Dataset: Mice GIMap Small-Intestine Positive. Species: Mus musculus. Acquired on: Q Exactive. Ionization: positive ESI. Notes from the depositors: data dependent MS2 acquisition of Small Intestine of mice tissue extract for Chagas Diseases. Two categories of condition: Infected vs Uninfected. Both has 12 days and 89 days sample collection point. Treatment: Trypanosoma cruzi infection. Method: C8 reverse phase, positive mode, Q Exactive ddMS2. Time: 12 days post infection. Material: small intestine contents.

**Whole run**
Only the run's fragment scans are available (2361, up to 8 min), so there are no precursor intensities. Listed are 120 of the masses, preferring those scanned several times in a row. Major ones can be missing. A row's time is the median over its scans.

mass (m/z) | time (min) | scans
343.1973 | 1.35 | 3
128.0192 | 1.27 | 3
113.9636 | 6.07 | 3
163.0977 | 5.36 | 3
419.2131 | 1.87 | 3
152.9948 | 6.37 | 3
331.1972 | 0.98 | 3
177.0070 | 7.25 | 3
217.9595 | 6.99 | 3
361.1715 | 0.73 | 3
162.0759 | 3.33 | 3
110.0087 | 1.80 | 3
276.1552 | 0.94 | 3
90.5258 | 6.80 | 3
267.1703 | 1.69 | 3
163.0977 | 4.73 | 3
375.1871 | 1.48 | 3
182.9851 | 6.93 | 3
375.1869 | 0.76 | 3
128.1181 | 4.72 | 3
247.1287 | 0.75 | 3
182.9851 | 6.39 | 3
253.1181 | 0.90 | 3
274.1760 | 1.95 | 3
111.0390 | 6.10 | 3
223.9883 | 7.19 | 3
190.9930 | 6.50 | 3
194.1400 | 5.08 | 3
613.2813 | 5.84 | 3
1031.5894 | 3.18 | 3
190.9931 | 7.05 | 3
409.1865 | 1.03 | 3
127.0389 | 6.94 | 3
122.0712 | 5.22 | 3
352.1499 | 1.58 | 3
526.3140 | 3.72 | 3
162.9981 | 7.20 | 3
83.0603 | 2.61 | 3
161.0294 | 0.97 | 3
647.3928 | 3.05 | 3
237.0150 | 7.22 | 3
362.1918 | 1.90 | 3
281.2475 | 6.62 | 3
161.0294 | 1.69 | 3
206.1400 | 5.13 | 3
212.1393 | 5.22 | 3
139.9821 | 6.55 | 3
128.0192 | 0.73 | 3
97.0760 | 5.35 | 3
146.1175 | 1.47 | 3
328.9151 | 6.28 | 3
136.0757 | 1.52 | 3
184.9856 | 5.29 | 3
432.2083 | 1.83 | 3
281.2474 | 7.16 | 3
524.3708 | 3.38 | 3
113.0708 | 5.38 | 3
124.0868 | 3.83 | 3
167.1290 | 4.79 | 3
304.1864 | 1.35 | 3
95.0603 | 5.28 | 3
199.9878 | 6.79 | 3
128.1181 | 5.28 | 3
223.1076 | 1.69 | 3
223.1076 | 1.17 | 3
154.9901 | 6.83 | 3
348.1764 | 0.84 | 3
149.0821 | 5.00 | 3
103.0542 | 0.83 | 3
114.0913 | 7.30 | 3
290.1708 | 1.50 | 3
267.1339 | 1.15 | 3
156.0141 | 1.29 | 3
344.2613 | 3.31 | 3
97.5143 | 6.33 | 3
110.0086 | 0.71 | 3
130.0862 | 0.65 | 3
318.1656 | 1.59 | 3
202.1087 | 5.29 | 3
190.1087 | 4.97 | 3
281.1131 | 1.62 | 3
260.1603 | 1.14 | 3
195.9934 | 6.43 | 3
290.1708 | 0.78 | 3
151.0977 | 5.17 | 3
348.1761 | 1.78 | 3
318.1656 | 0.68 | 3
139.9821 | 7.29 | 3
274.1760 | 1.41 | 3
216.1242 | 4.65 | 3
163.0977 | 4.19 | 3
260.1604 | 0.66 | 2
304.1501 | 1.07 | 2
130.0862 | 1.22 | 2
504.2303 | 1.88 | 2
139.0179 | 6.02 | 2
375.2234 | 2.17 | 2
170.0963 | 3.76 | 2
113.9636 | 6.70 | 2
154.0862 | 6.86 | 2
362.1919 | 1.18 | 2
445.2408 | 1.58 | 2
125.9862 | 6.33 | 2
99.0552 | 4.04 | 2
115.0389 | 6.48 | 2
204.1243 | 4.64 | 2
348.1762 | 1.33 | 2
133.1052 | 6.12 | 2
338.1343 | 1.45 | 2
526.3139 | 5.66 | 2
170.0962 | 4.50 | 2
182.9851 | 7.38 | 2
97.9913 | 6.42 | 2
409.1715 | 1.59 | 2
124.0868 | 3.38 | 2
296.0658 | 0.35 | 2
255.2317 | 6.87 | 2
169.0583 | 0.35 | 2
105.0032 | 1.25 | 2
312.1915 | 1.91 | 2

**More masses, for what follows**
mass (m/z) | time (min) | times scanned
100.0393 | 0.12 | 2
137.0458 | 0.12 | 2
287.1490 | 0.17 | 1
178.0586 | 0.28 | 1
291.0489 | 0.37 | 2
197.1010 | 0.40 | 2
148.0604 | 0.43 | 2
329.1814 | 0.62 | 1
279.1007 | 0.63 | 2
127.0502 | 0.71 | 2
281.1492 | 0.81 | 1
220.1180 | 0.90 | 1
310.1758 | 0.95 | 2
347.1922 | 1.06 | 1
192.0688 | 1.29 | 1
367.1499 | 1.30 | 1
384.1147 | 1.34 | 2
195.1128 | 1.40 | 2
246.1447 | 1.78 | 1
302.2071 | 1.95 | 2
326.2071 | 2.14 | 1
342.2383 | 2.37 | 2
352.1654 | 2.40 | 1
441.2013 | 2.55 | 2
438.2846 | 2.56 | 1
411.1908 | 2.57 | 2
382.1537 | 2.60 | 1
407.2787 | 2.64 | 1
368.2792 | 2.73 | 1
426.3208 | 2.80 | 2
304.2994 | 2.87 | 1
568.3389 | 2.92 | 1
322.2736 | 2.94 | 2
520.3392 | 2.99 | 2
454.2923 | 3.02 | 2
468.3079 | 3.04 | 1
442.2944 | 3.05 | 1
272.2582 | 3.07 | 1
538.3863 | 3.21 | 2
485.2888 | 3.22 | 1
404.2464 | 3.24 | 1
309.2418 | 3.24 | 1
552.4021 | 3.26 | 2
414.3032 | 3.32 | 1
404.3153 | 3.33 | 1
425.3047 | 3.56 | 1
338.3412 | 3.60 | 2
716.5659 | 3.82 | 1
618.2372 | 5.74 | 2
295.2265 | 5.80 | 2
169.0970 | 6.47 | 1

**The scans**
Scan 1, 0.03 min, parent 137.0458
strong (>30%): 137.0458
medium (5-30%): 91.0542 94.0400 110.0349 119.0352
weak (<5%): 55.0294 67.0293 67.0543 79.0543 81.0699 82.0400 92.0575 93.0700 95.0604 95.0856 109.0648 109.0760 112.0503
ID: Fragment formulas: 119.0352 C5H3N4+, 110.0349 C4H4N3O+, 94.0400 C4H4N3+, 82.0400 C3H4N3+. Best structure, with high confidence: Hypoxanthine, Oc1ncnc2nc[nH]c12 (C5H4N4O, [M+H]+). Estimated probability 0.90. Class: Imidazopyrimidines.
Possible structures for C5H4N4O [M+H]+ (probability): Hypoxanthine, Oc1ncnc2nc[nH]c12 90%; none of these 10%

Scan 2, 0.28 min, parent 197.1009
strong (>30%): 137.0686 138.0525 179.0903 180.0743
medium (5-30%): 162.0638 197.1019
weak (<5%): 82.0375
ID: Neutral losses: H3N (ammonia) to 180.0743, H2O (water) to 179.0903. Putatively Arginine (C6H14N4O2, [M+Na]+): C(CCNC(=N)N)C(N)C(=O)O. (Organic acids and derivatives > Carboxylic acids and derivatives)

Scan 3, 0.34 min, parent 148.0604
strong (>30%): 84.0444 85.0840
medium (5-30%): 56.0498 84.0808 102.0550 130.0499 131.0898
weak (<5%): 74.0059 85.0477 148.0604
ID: Best structure, with high confidence: glutamic acid, NC(CCC(=O)O)C(=O)O (C5H9NO4, [M+H]+). Estimated probability 0.90. Class: Carboxylic acids and derivatives.
Possible structures for C5H9NO4 [M+H]+ (probability): glutamic acid, NC(CCC(=O)O)C(=O)O 90%; none of these 10%

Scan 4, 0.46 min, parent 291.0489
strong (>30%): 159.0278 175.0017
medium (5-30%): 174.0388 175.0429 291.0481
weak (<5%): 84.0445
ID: [M+K]+ of C10H12N4O4; best candidate, uncertain: Deoxyinosine, O=c1[nH]cnc2c1ncn2C1CC(O)C(CO)O1. This ion alone may not settle the call. Estimated probability 0.60.

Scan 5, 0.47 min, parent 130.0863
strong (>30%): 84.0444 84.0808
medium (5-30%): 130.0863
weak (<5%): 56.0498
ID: Fragments: 84.0808 C5H10N+, 84.0444 C4H6NO+. [M+H]+ of C6H11NO2; best candidate, uncertain: Pipecolic acid, O=C(O)C1CCCCN1. Estimated probability 0.70. Class: Carboxylic acids and derivatives.
Possible structures for C6H11NO2 [M+H]+ (probability): Pipecolic acid, O=C(O)C1CCCCN1 70%; none of these 30%

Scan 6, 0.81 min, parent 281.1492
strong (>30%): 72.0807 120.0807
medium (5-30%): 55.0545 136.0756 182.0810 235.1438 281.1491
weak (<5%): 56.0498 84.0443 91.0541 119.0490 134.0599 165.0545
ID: Diagnostic: 136.0756 tyrosine immonium, 72.0807 valine immonium. Tentative: Val-Tyr (C14H20N2O4, [M+H]+), CC(C)C(N)C(=O)NC(Cc1ccc(O)cc1)C(=O)O, or a close isomer. (Organic acids and derivatives / Carboxylic acids and derivatives)

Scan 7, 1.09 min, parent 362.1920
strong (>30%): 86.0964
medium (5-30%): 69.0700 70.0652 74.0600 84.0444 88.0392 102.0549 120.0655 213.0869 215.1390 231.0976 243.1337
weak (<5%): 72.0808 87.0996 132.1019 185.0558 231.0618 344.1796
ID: Fragment formulas: 243.1337 C11H19N2O4+, 215.1390 C10H19N2O3+, 102.0549 C4H8NO2+, 86.0964 C5H12N+, 84.0444 C4H6NO+, 70.0652 C4H8N+. Tentatively Ile-Glu-Thr, CCC(C)C(N)C(=O)NC(CCC(=O)O)C(=O)NC(C(=O)O)C(C)O or a related isomer (C15H27N3O7, [M+H]+). Estimated probability 0.52. Class: Polypeptides.
Possible structures for C15H27N3O7 [M+H]+ (probability): Ile-Glu-Thr, CCC(C)C(N)C(=O)NC(CCC(=O)O)C(=O)NC(C(=O)O)C(C)O 42%; Leu-Glu-Thr, CC(C)CC(N)C(=O)NC(CCC(=O)O)C(=O)NC(C(=O)O)C(C)O 7%; none of these 51%

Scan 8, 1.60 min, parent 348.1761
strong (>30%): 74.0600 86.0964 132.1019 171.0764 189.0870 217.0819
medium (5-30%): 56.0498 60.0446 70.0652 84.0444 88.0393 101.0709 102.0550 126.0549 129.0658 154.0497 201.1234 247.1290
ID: Fragments: 217.0819 C8H13N2O5+, 86.0964 C5H12N+. Tentatively Thr-Asp-Ile, CCC(C)C(NC(=O)C(CC(=O)O)NC(=O)C(N)C(C)O)C(=O)O or a related isomer (C14H25N3O7, [M+H]+). Estimated probability 0.52. Class: Polypeptides.
Possible structures for C14H25N3O7 [M+H]+ (probability): Thr-Asp-Ile, CCC(C)C(NC(=O)C(CC(=O)O)NC(=O)C(N)C(C)O)C(=O)O 29%; Thr-Asp-Leu, CC(C)CC(NC(=O)C(CC(=O)O)NC(=O)C(N)C(C)O)C(=O)O 10%; none of these 61%

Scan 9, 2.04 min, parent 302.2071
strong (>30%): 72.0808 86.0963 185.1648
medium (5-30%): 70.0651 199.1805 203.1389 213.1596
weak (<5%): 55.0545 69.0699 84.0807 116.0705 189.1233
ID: Tentatively Ile-Val-Ala, CCC(C)C(N)C(=O)NC(C(=O)NC(C)C(=O)O)C(C)C or a related isomer (C14H27N3O4, [M+H]+). Estimated probability 0.51. Class: Polypeptides.
Possible structures for C14H27N3O4 [M+H]+ (probability): Ile-Val-Ala, CCC(C)C(N)C(=O)NC(C(=O)NC(C)C(=O)O)C(C)C 24%; Val-Ile-Ala, CCC(C)C(NC(=O)C(N)C(C)C)C(=O)NC(C)C(=O)O 4%; Leu-Val-Ala, CC(C)CC(N)C(=O)NC(C(=O)NC(C)C(=O)O)C(C)C 3%; none of these 69%

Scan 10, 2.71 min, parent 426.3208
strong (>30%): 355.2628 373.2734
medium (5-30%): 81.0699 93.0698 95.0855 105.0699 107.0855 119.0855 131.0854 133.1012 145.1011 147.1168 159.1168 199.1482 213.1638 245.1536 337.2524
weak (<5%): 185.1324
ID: Assigned ions: 373.2734 C24H37O3+, 355.2628 C24H35O2+, 145.1011 C11H13+, 119.0855 C9H11+. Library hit: cholic acid; C24H40O5; [M+NH4]+; CC(CCC(=O)O)C1CCC2C3C(O)CC4CC(O)CCC4(C)C3CC(O)C12C. Belongs to Lipids and lipid-like molecules > Steroids and steroid derivatives.

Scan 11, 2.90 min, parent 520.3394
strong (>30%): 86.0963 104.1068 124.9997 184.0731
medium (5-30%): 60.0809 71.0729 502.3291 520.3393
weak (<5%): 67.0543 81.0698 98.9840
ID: Assigned ions: 184.0731 C5H15NO4P+, 104.1068 C5H14NO+, 86.0963 C5H12N+. LPC 18:2, C26H50NO7P, [M+H]+; lysophosphatidylcholine by its class-specific fragments.

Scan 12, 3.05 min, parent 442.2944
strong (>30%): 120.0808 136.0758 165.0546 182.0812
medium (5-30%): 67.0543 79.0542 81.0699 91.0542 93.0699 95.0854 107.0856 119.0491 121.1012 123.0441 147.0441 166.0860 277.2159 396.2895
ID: Fragments: 182.0812 C9H12NO3+, 165.0546 C9H9O3+, 136.0758 C8H10NO+, 120.0808 C8H10N+. Tentative: FA 18:3 amide of tyrosine (C27H39NO4, [M+H]+). Compound class: N-acyl amide.

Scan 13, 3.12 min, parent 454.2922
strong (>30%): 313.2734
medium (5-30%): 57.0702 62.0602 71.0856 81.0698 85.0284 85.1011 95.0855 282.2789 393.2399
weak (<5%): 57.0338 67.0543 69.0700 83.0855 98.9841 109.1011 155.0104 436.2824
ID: lysophosphatidylethanolamine; LPE 16:0; C21H44NO7P; [M+H]+.

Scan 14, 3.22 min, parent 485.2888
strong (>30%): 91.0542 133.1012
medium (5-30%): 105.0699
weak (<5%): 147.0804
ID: Marker ions: 91.0542 benzyl/tropylium. Level 3: C29H40O6 | [M+H]+ | CCCc1ccc(C2OC(C(O)CO)C3OC(c4ccc(CCC)cc4)OC(CCC)C3O2)cc1 or isomer. Compound class: Benzene and substituted derivatives.

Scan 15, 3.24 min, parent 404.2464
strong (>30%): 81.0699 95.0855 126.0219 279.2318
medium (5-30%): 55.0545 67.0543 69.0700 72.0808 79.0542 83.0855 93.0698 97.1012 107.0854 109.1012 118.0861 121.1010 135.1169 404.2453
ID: Fragments: 279.2318 C18H31O2+, 126.0219 C2H8NO3S+, 95.0855 C7H11+, 81.0699 C6H9+. A weak lead: FA 18:2;O amide of taurine, C20H37NO5S, [M+H]+. Estimated probability 0.66.

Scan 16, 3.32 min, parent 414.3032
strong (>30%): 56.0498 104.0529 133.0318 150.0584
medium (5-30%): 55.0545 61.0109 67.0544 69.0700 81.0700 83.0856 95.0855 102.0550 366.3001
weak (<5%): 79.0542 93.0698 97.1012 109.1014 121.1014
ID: Assigned product ions: 366.3001 C22H40NO3+, 150.0584 C5H12NO2S+, 133.0318 C5H9O2S+, 104.0529 C4H10NS+, 61.0109 C2H5S+, 56.0498 C3H6N+. Likely the lipid FA 18:1 amide of methionine (C23H43NO3S, [M+H]+). Estimated probability 0.76.

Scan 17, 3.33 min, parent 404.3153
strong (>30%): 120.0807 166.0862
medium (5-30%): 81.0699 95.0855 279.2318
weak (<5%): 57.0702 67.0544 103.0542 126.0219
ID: Fragments: 279.2318 C18H31O2+, 166.0862 C9H12NO2+, 120.0807 C8H10N+, 95.0855 C7H11+. Likely Phe-C16:0, CCCCCCCCCCCCCCCC(=O)NC(Cc1ccccc1)C(=O)O or a close isomer (C25H41NO3, [M+H]+). Estimated probability 0.81. Class: Carboxylic acids and derivatives.

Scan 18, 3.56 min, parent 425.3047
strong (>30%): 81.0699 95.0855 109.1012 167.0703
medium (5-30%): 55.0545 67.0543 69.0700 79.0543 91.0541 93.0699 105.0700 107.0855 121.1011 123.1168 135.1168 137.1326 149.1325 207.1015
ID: Fragment formulas: 167.0703 C9H11O3+, 109.1012 C8H13+, 95.0855 C7H11+, 81.0699 C6H9+. Tentatively COC1=CC(=O)C(C)=C(CC=C(C)CCC=C(C)CCC=C(C)CCC=C(C)C)C1=O or a related isomer (C28H40O3, [M+H]+). Estimated probability 0.51. Class: Prenol lipids.
Possible structures for C28H40O3 [M+H]+ (probability): COC1=CC(=O)C(C)=C(CC=C(C)CCC=C(C)CCC=C(C)CCC=C(C)C)C1=O 45%; COC1=CC(=O)C(CC=C(C)CCC=C(C)CCC=C(C)CCC=C(C)C)=C(C)C1=O (in silico) 3%; none of these 52%

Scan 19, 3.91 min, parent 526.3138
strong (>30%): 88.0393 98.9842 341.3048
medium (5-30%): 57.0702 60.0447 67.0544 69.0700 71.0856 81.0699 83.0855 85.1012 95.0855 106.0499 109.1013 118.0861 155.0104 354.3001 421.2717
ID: Assigned product ions: 341.3048 C21H41O3+, 155.0104 C3H8O5P+, 106.0499 C3H8NO3+, 98.9842 H4O4P+, 88.0393 C3H6NO2+, 57.0702 C4H9+. A weak lead: LPS 18:0, C24H48NO9P, [M+H]+. Estimated probability 0.70.

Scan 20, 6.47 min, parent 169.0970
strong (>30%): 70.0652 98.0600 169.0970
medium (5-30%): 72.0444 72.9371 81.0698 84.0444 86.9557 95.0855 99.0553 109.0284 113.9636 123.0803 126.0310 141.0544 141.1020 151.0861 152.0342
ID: Peaks explained: 141.1020 C7H13N2O+, 98.0600 C5H8NO+, 72.0444 C3H6NO+, 70.0652 C4H8N+. [M+H]+ of C8H12N2O2; best candidate, uncertain: Cyclo(-Ala-Pro), CC1N=C(O)C2CCCN2C1=O. Estimated probability 0.66.
Possible structures for C8H12N2O2 [M+H]+ (probability): Cyclo(-Ala-Pro), CC1N=C(O)C2CCCN2C1=O 66%; 3-methyl-6-prop-2-enylpiperazine-2,5-dione, C=CCC1NC(=O)C(C)NC1=O 3%; none of these 31%

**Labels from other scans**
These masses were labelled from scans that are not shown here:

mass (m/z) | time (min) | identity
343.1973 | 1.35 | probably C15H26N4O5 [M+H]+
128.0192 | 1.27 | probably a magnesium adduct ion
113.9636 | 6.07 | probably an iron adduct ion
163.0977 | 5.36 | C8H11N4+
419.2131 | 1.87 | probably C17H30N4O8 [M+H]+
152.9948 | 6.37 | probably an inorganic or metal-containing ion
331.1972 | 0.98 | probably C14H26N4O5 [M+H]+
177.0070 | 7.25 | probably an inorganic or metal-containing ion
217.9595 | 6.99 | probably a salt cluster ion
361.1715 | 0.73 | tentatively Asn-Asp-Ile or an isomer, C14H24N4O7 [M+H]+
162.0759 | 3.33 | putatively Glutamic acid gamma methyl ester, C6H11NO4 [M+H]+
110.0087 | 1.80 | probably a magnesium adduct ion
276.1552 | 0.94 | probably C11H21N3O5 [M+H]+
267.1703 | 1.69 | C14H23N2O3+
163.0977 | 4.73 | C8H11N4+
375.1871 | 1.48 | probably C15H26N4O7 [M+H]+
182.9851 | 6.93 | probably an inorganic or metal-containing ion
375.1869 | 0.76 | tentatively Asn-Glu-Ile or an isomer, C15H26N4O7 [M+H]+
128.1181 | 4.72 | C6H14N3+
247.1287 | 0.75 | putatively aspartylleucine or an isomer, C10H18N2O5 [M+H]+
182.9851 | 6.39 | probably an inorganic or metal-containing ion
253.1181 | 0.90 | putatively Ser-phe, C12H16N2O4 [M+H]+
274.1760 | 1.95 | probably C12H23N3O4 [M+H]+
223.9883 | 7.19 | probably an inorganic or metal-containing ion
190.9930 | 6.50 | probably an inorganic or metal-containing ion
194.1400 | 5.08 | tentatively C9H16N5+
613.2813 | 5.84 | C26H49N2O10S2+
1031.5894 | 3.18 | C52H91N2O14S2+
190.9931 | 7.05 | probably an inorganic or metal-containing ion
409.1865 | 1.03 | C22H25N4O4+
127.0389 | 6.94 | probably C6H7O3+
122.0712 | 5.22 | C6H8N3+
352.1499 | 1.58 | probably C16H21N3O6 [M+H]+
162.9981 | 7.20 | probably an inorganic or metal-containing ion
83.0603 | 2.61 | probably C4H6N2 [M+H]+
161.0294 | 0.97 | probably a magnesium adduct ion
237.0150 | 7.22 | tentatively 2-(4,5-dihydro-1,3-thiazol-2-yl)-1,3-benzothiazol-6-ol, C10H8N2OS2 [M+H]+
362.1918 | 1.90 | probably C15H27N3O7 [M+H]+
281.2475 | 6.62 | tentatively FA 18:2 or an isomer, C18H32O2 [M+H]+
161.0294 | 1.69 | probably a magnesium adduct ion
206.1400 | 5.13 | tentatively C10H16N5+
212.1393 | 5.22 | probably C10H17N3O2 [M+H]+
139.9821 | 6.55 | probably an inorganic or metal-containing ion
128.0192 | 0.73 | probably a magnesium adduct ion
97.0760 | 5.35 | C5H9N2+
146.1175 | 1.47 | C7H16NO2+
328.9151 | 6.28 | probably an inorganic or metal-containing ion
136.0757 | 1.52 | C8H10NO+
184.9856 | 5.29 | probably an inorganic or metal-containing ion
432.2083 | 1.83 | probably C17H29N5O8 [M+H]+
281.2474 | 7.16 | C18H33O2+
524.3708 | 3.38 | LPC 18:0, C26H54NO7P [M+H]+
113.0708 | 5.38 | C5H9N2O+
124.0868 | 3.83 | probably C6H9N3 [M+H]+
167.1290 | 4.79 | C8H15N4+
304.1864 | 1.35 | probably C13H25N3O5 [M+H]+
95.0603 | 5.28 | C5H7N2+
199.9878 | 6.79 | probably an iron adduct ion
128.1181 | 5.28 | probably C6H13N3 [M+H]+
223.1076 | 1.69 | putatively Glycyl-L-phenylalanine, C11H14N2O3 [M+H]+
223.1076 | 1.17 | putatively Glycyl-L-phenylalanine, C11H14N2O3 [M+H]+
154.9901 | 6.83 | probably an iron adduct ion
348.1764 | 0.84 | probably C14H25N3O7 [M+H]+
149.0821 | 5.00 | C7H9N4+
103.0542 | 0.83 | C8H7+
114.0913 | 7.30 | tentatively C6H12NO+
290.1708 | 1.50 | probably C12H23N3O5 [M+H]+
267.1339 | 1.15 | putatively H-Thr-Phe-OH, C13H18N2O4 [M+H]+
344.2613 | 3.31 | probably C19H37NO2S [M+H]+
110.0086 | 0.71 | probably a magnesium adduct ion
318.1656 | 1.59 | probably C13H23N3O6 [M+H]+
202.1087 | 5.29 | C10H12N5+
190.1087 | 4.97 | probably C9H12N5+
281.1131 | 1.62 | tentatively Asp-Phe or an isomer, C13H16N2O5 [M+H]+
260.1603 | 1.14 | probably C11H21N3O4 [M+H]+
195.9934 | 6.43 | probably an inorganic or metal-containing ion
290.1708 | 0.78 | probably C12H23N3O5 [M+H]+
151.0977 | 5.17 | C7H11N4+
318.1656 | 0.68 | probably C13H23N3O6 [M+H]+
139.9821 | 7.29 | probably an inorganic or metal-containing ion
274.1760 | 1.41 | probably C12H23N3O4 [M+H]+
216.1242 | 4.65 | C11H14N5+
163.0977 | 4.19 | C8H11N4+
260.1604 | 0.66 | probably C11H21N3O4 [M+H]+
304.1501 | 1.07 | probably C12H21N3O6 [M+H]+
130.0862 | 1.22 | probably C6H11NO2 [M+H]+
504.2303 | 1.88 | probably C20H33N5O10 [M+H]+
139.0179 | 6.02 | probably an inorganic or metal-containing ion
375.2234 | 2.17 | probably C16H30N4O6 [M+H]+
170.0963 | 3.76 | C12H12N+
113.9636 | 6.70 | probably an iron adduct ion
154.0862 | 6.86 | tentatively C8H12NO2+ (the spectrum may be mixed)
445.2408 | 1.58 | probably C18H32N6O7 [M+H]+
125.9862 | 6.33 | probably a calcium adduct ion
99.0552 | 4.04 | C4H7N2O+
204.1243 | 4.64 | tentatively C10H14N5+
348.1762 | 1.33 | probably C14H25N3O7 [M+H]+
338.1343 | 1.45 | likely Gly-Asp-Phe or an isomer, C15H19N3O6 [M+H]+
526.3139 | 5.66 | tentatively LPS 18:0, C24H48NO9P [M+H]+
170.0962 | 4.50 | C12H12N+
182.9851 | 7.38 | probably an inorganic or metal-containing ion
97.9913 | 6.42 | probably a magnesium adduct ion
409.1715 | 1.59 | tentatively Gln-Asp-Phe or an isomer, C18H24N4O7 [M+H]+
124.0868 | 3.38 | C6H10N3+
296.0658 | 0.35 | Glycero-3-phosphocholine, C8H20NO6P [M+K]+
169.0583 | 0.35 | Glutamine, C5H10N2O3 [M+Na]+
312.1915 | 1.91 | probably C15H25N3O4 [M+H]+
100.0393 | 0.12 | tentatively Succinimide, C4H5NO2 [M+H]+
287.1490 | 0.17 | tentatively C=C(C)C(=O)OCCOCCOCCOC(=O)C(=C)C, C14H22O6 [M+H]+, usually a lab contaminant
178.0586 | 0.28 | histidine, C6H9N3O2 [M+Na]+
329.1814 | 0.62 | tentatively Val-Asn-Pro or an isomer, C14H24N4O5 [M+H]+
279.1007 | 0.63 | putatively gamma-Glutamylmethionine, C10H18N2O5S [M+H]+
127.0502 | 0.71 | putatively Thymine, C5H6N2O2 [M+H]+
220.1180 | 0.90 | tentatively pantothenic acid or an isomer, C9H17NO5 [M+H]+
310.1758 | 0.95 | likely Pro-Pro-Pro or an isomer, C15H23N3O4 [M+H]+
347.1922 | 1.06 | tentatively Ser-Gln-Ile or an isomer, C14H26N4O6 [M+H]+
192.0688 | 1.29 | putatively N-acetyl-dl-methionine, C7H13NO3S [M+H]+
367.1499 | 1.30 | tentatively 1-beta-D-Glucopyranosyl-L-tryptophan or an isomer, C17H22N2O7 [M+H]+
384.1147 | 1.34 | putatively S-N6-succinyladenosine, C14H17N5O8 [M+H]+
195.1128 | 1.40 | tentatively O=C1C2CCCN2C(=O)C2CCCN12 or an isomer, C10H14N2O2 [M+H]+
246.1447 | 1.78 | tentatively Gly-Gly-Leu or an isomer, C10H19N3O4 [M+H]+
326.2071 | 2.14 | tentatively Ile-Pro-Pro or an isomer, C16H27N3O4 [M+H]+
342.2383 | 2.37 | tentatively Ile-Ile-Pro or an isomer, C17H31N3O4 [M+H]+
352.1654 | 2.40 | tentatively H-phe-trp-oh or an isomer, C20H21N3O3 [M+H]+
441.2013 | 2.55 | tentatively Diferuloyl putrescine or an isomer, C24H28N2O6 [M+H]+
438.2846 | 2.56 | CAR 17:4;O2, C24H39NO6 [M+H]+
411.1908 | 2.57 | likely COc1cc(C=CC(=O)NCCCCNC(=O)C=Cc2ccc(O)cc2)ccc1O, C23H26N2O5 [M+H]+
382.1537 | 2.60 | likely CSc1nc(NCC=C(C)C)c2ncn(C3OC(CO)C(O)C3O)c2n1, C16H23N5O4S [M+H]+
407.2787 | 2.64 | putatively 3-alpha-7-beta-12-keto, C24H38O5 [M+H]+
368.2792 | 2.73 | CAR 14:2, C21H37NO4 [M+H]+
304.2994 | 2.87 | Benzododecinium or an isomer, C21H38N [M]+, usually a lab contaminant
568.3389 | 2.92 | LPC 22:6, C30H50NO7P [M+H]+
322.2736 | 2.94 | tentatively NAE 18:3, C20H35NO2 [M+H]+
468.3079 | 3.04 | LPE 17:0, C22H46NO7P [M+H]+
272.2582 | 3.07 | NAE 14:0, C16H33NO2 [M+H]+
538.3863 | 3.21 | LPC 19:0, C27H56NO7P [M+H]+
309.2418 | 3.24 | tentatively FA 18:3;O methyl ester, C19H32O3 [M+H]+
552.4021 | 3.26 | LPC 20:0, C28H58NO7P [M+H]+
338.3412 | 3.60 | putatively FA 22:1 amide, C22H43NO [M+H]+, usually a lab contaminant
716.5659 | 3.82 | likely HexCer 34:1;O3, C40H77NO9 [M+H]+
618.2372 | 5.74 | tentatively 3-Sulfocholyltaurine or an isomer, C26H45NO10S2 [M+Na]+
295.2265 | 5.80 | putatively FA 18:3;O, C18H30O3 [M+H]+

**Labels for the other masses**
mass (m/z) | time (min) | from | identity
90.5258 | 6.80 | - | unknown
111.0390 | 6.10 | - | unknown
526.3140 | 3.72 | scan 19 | tentatively LPS 18:0, C24H48NO9P [M+H]+
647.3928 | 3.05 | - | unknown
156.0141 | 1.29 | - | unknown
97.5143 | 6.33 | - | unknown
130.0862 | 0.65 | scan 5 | tentatively Pipecolic acid, C6H11NO2 [M+H]+
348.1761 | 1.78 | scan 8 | tentatively Thr-Asp-Ile or an isomer, C14H25N3O7 [M+H]+
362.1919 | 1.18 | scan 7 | tentatively Ile-Glu-Thr or an isomer, C15H27N3O7 [M+H]+
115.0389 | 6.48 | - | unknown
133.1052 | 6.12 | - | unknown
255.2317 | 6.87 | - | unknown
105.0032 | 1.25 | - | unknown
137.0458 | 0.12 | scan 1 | Hypoxanthine, C5H4N4O [M+H]+
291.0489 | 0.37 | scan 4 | tentatively Deoxyinosine, C10H12N4O4 [M+K]+
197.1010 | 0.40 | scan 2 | putatively Arginine, C6H14N4O2 [M+Na]+
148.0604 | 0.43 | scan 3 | glutamic acid, C5H9NO4 [M+H]+
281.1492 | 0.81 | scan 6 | tentatively Val-Tyr or an isomer, C14H20N2O4 [M+H]+
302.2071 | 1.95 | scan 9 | tentatively Ile-Val-Ala or an isomer, C14H27N3O4 [M+H]+
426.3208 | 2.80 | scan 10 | putatively cholic acid, C24H40O5 [M+NH4]+
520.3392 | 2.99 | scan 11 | LPC 18:2, C26H50NO7P [M+H]+
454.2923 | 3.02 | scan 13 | LPE 16:0, C21H44NO7P [M+H]+
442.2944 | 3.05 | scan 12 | tentatively FA 18:3 amide of tyrosine or an isomer, C27H39NO4 [M+H]+
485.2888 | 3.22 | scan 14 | tentatively CCCc1ccc(C2OC(C(O)CO)C3OC(c4ccc(CCC)cc4)OC(CCC)C3O2)cc1 or an isomer, C29H40O6 [M+H]+
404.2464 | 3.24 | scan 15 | tentatively FA 18:2;O amide of taurine, C20H37NO5S [M+H]+
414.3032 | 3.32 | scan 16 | likely FA 18:1 amide of methionine, C23H43NO3S [M+H]+
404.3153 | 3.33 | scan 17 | likely Phe-C16:0 or an isomer, C25H41NO3 [M+H]+
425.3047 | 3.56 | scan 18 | tentatively COC1=CC(=O)C(C)=C(CC=C(C)CCC=C(C)CCC=C(C)CCC=C(C)C)C1=O or an isomer, C28H40O3 [M+H]+
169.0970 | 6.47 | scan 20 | tentatively Cyclo(-Ala-Pro), C8H12N2O2 [M+H]+

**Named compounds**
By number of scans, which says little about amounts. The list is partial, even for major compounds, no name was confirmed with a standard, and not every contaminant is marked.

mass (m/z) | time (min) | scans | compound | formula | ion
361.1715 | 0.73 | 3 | tentatively Asn-Asp-Ile or an isomer | C14H24N4O7 | [M+H]+
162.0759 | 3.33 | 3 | putatively Glutamic acid gamma methyl ester | C6H11NO4 | [M+H]+
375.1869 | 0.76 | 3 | tentatively Asn-Glu-Ile or an isomer | C15H26N4O7 | [M+H]+
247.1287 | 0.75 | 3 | putatively aspartylleucine or an isomer | C10H18N2O5 | [M+H]+
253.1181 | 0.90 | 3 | putatively Ser-phe | C12H16N2O4 | [M+H]+
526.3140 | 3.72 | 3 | tentatively LPS 18:0 | C24H48NO9P | [M+H]+
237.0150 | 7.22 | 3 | tentatively 2-(4,5-dihydro-1,3-thiazol-2-yl)-1,3-benzothiazol-6-ol | C10H8N2OS2 | [M+H]+
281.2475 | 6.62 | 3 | tentatively FA 18:2 or an isomer | C18H32O2 | [M+H]+
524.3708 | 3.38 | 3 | LPC 18:0 | C26H54NO7P | [M+H]+
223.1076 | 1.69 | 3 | putatively Glycyl-L-phenylalanine | C11H14N2O3 | [M+H]+
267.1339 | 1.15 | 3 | putatively H-Thr-Phe-OH | C13H18N2O4 | [M+H]+
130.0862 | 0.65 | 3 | tentatively Pipecolic acid | C6H11NO2 | [M+H]+
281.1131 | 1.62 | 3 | tentatively Asp-Phe or an isomer | C13H16N2O5 | [M+H]+
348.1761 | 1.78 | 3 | tentatively Thr-Asp-Ile or an isomer | C14H25N3O7 | [M+H]+
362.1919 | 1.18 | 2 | tentatively Ile-Glu-Thr or an isomer | C15H27N3O7 | [M+H]+
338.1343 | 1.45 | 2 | likely Gly-Asp-Phe or an isomer | C15H19N3O6 | [M+H]+
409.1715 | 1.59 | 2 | tentatively Gln-Asp-Phe or an isomer | C18H24N4O7 | [M+H]+
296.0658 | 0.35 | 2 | Glycero-3-phosphocholine | C8H20NO6P | [M+K]+
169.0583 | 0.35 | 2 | Glutamine | C5H10N2O3 | [M+Na]+
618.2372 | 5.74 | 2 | tentatively 3-Sulfocholyltaurine or an isomer | C26H45NO10S2 | [M+Na]+
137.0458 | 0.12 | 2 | Hypoxanthine | C5H4N4O | [M+H]+
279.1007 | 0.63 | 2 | putatively gamma-Glutamylmethionine | C10H18N2O5S | [M+H]+
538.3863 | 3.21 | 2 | LPC 19:0 | C27H56NO7P | [M+H]+
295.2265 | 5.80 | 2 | putatively FA 18:3;O | C18H30O3 | [M+H]+
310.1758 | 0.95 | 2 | likely Pro-Pro-Pro or an isomer | C15H23N3O4 | [M+H]+
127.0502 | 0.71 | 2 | putatively Thymine | C5H6N2O2 | [M+H]+
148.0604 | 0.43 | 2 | glutamic acid | C5H9NO4 | [M+H]+
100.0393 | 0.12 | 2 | tentatively Succinimide | C4H5NO2 | [M+H]+
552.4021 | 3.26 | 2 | LPC 20:0 | C28H58NO7P | [M+H]+
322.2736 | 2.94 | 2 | tentatively NAE 18:3 | C20H35NO2 | [M+H]+
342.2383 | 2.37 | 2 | tentatively Ile-Ile-Pro or an isomer | C17H31N3O4 | [M+H]+
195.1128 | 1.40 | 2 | tentatively O=C1C2CCCN2C(=O)C2CCCN12 or an isomer | C10H14N2O2 | [M+H]+
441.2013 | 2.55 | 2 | tentatively Diferuloyl putrescine or an isomer | C24H28N2O6 | [M+H]+
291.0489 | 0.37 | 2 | tentatively Deoxyinosine | C10H12N4O4 | [M+K]+
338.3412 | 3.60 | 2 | putatively FA 22:1 amide, usually a lab contaminant | C22H43NO | [M+H]+
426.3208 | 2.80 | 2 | putatively cholic acid | C24H40O5 | [M+NH4]+
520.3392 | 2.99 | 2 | LPC 18:2 | C26H50NO7P | [M+H]+
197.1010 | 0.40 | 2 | putatively Arginine | C6H14N4O2 | [M+Na]+
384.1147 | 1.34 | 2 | putatively S-N6-succinyladenosine | C14H17N5O8 | [M+H]+
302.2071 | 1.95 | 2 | tentatively Ile-Val-Ala or an isomer | C14H27N3O4 | [M+H]+
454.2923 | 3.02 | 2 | LPE 16:0 | C21H44NO7P | [M+H]+
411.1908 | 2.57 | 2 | likely COc1cc(C=CC(=O)NCCCCNC(=O)C=Cc2ccc(O)cc2)ccc1O | C23H26N2O5 | [M+H]+
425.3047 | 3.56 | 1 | tentatively COC1=CC(=O)C(C)=C(CC=C(C)CCC=C(C)CCC=C(C)CCC=C(C)C)C1=O or an isomer | C28H40O3 | [M+H]+
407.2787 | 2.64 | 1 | putatively 3-alpha-7-beta-12-keto | C24H38O5 | [M+H]+
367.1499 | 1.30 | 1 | tentatively 1-beta-D-Glucopyranosyl-L-tryptophan or an isomer | C17H22N2O7 | [M+H]+
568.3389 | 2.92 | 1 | LPC 22:6 | C30H50NO7P | [M+H]+
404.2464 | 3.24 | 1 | tentatively FA 18:2;O amide of taurine | C20H37NO5S | [M+H]+
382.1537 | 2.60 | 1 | likely CSc1nc(NCC=C(C)C)c2ncn(C3OC(CO)C(O)C3O)c2n1 | C16H23N5O4S | [M+H]+
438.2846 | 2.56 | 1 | CAR 17:4;O2 | C24H39NO6 | [M+H]+
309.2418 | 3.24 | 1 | tentatively FA 18:3;O methyl ester | C19H32O3 | [M+H]+
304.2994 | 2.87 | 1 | Benzododecinium or an isomer, usually a lab contaminant | C21H38N | [M]+
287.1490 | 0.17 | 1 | tentatively C=C(C)C(=O)OCCOCCOCCOC(=O)C(=C)C, usually a lab contaminant | C14H22O6 | [M+H]+
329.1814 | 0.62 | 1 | tentatively Val-Asn-Pro or an isomer | C14H24N4O5 | [M+H]+
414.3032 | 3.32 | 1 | likely FA 18:1 amide of methionine | C23H43NO3S | [M+H]+
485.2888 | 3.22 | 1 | tentatively CCCc1ccc(C2OC(C(O)CO)C3OC(c4ccc(CCC)cc4)OC(CCC)C3O2)cc1 or an isomer | C29H40O6 | [M+H]+
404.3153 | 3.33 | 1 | likely Phe-C16:0 or an isomer | C25H41NO3 | [M+H]+
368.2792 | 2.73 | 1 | CAR 14:2 | C21H37NO4 | [M+H]+
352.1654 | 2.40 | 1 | tentatively H-phe-trp-oh or an isomer | C20H21N3O3 | [M+H]+
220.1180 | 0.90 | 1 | tentatively pantothenic acid or an isomer | C9H17NO5 | [M+H]+
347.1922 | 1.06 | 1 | tentatively Ser-Gln-Ile or an isomer | C14H26N4O6 | [M+H]+
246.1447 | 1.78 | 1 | tentatively Gly-Gly-Leu or an isomer | C10H19N3O4 | [M+H]+
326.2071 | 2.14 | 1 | tentatively Ile-Pro-Pro or an isomer | C16H27N3O4 | [M+H]+
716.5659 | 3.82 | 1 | likely HexCer 34:1;O3 | C40H77NO9 | [M+H]+
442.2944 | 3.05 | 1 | tentatively FA 18:3 amide of tyrosine or an isomer | C27H39NO4 | [M+H]+
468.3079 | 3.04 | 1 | LPE 17:0 | C22H46NO7P | [M+H]+
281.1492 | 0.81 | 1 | tentatively Val-Tyr or an isomer | C14H20N2O4 | [M+H]+
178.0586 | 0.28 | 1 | histidine | C6H9N3O2 | [M+Na]+
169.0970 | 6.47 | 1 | tentatively Cyclo(-Ala-Pro) | C8H12N2O2 | [M+H]+
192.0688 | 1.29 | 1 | putatively N-acetyl-dl-methionine | C7H13NO3S | [M+H]+
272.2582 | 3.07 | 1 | NAE 14:0 | C16H33NO2 | [M+H]+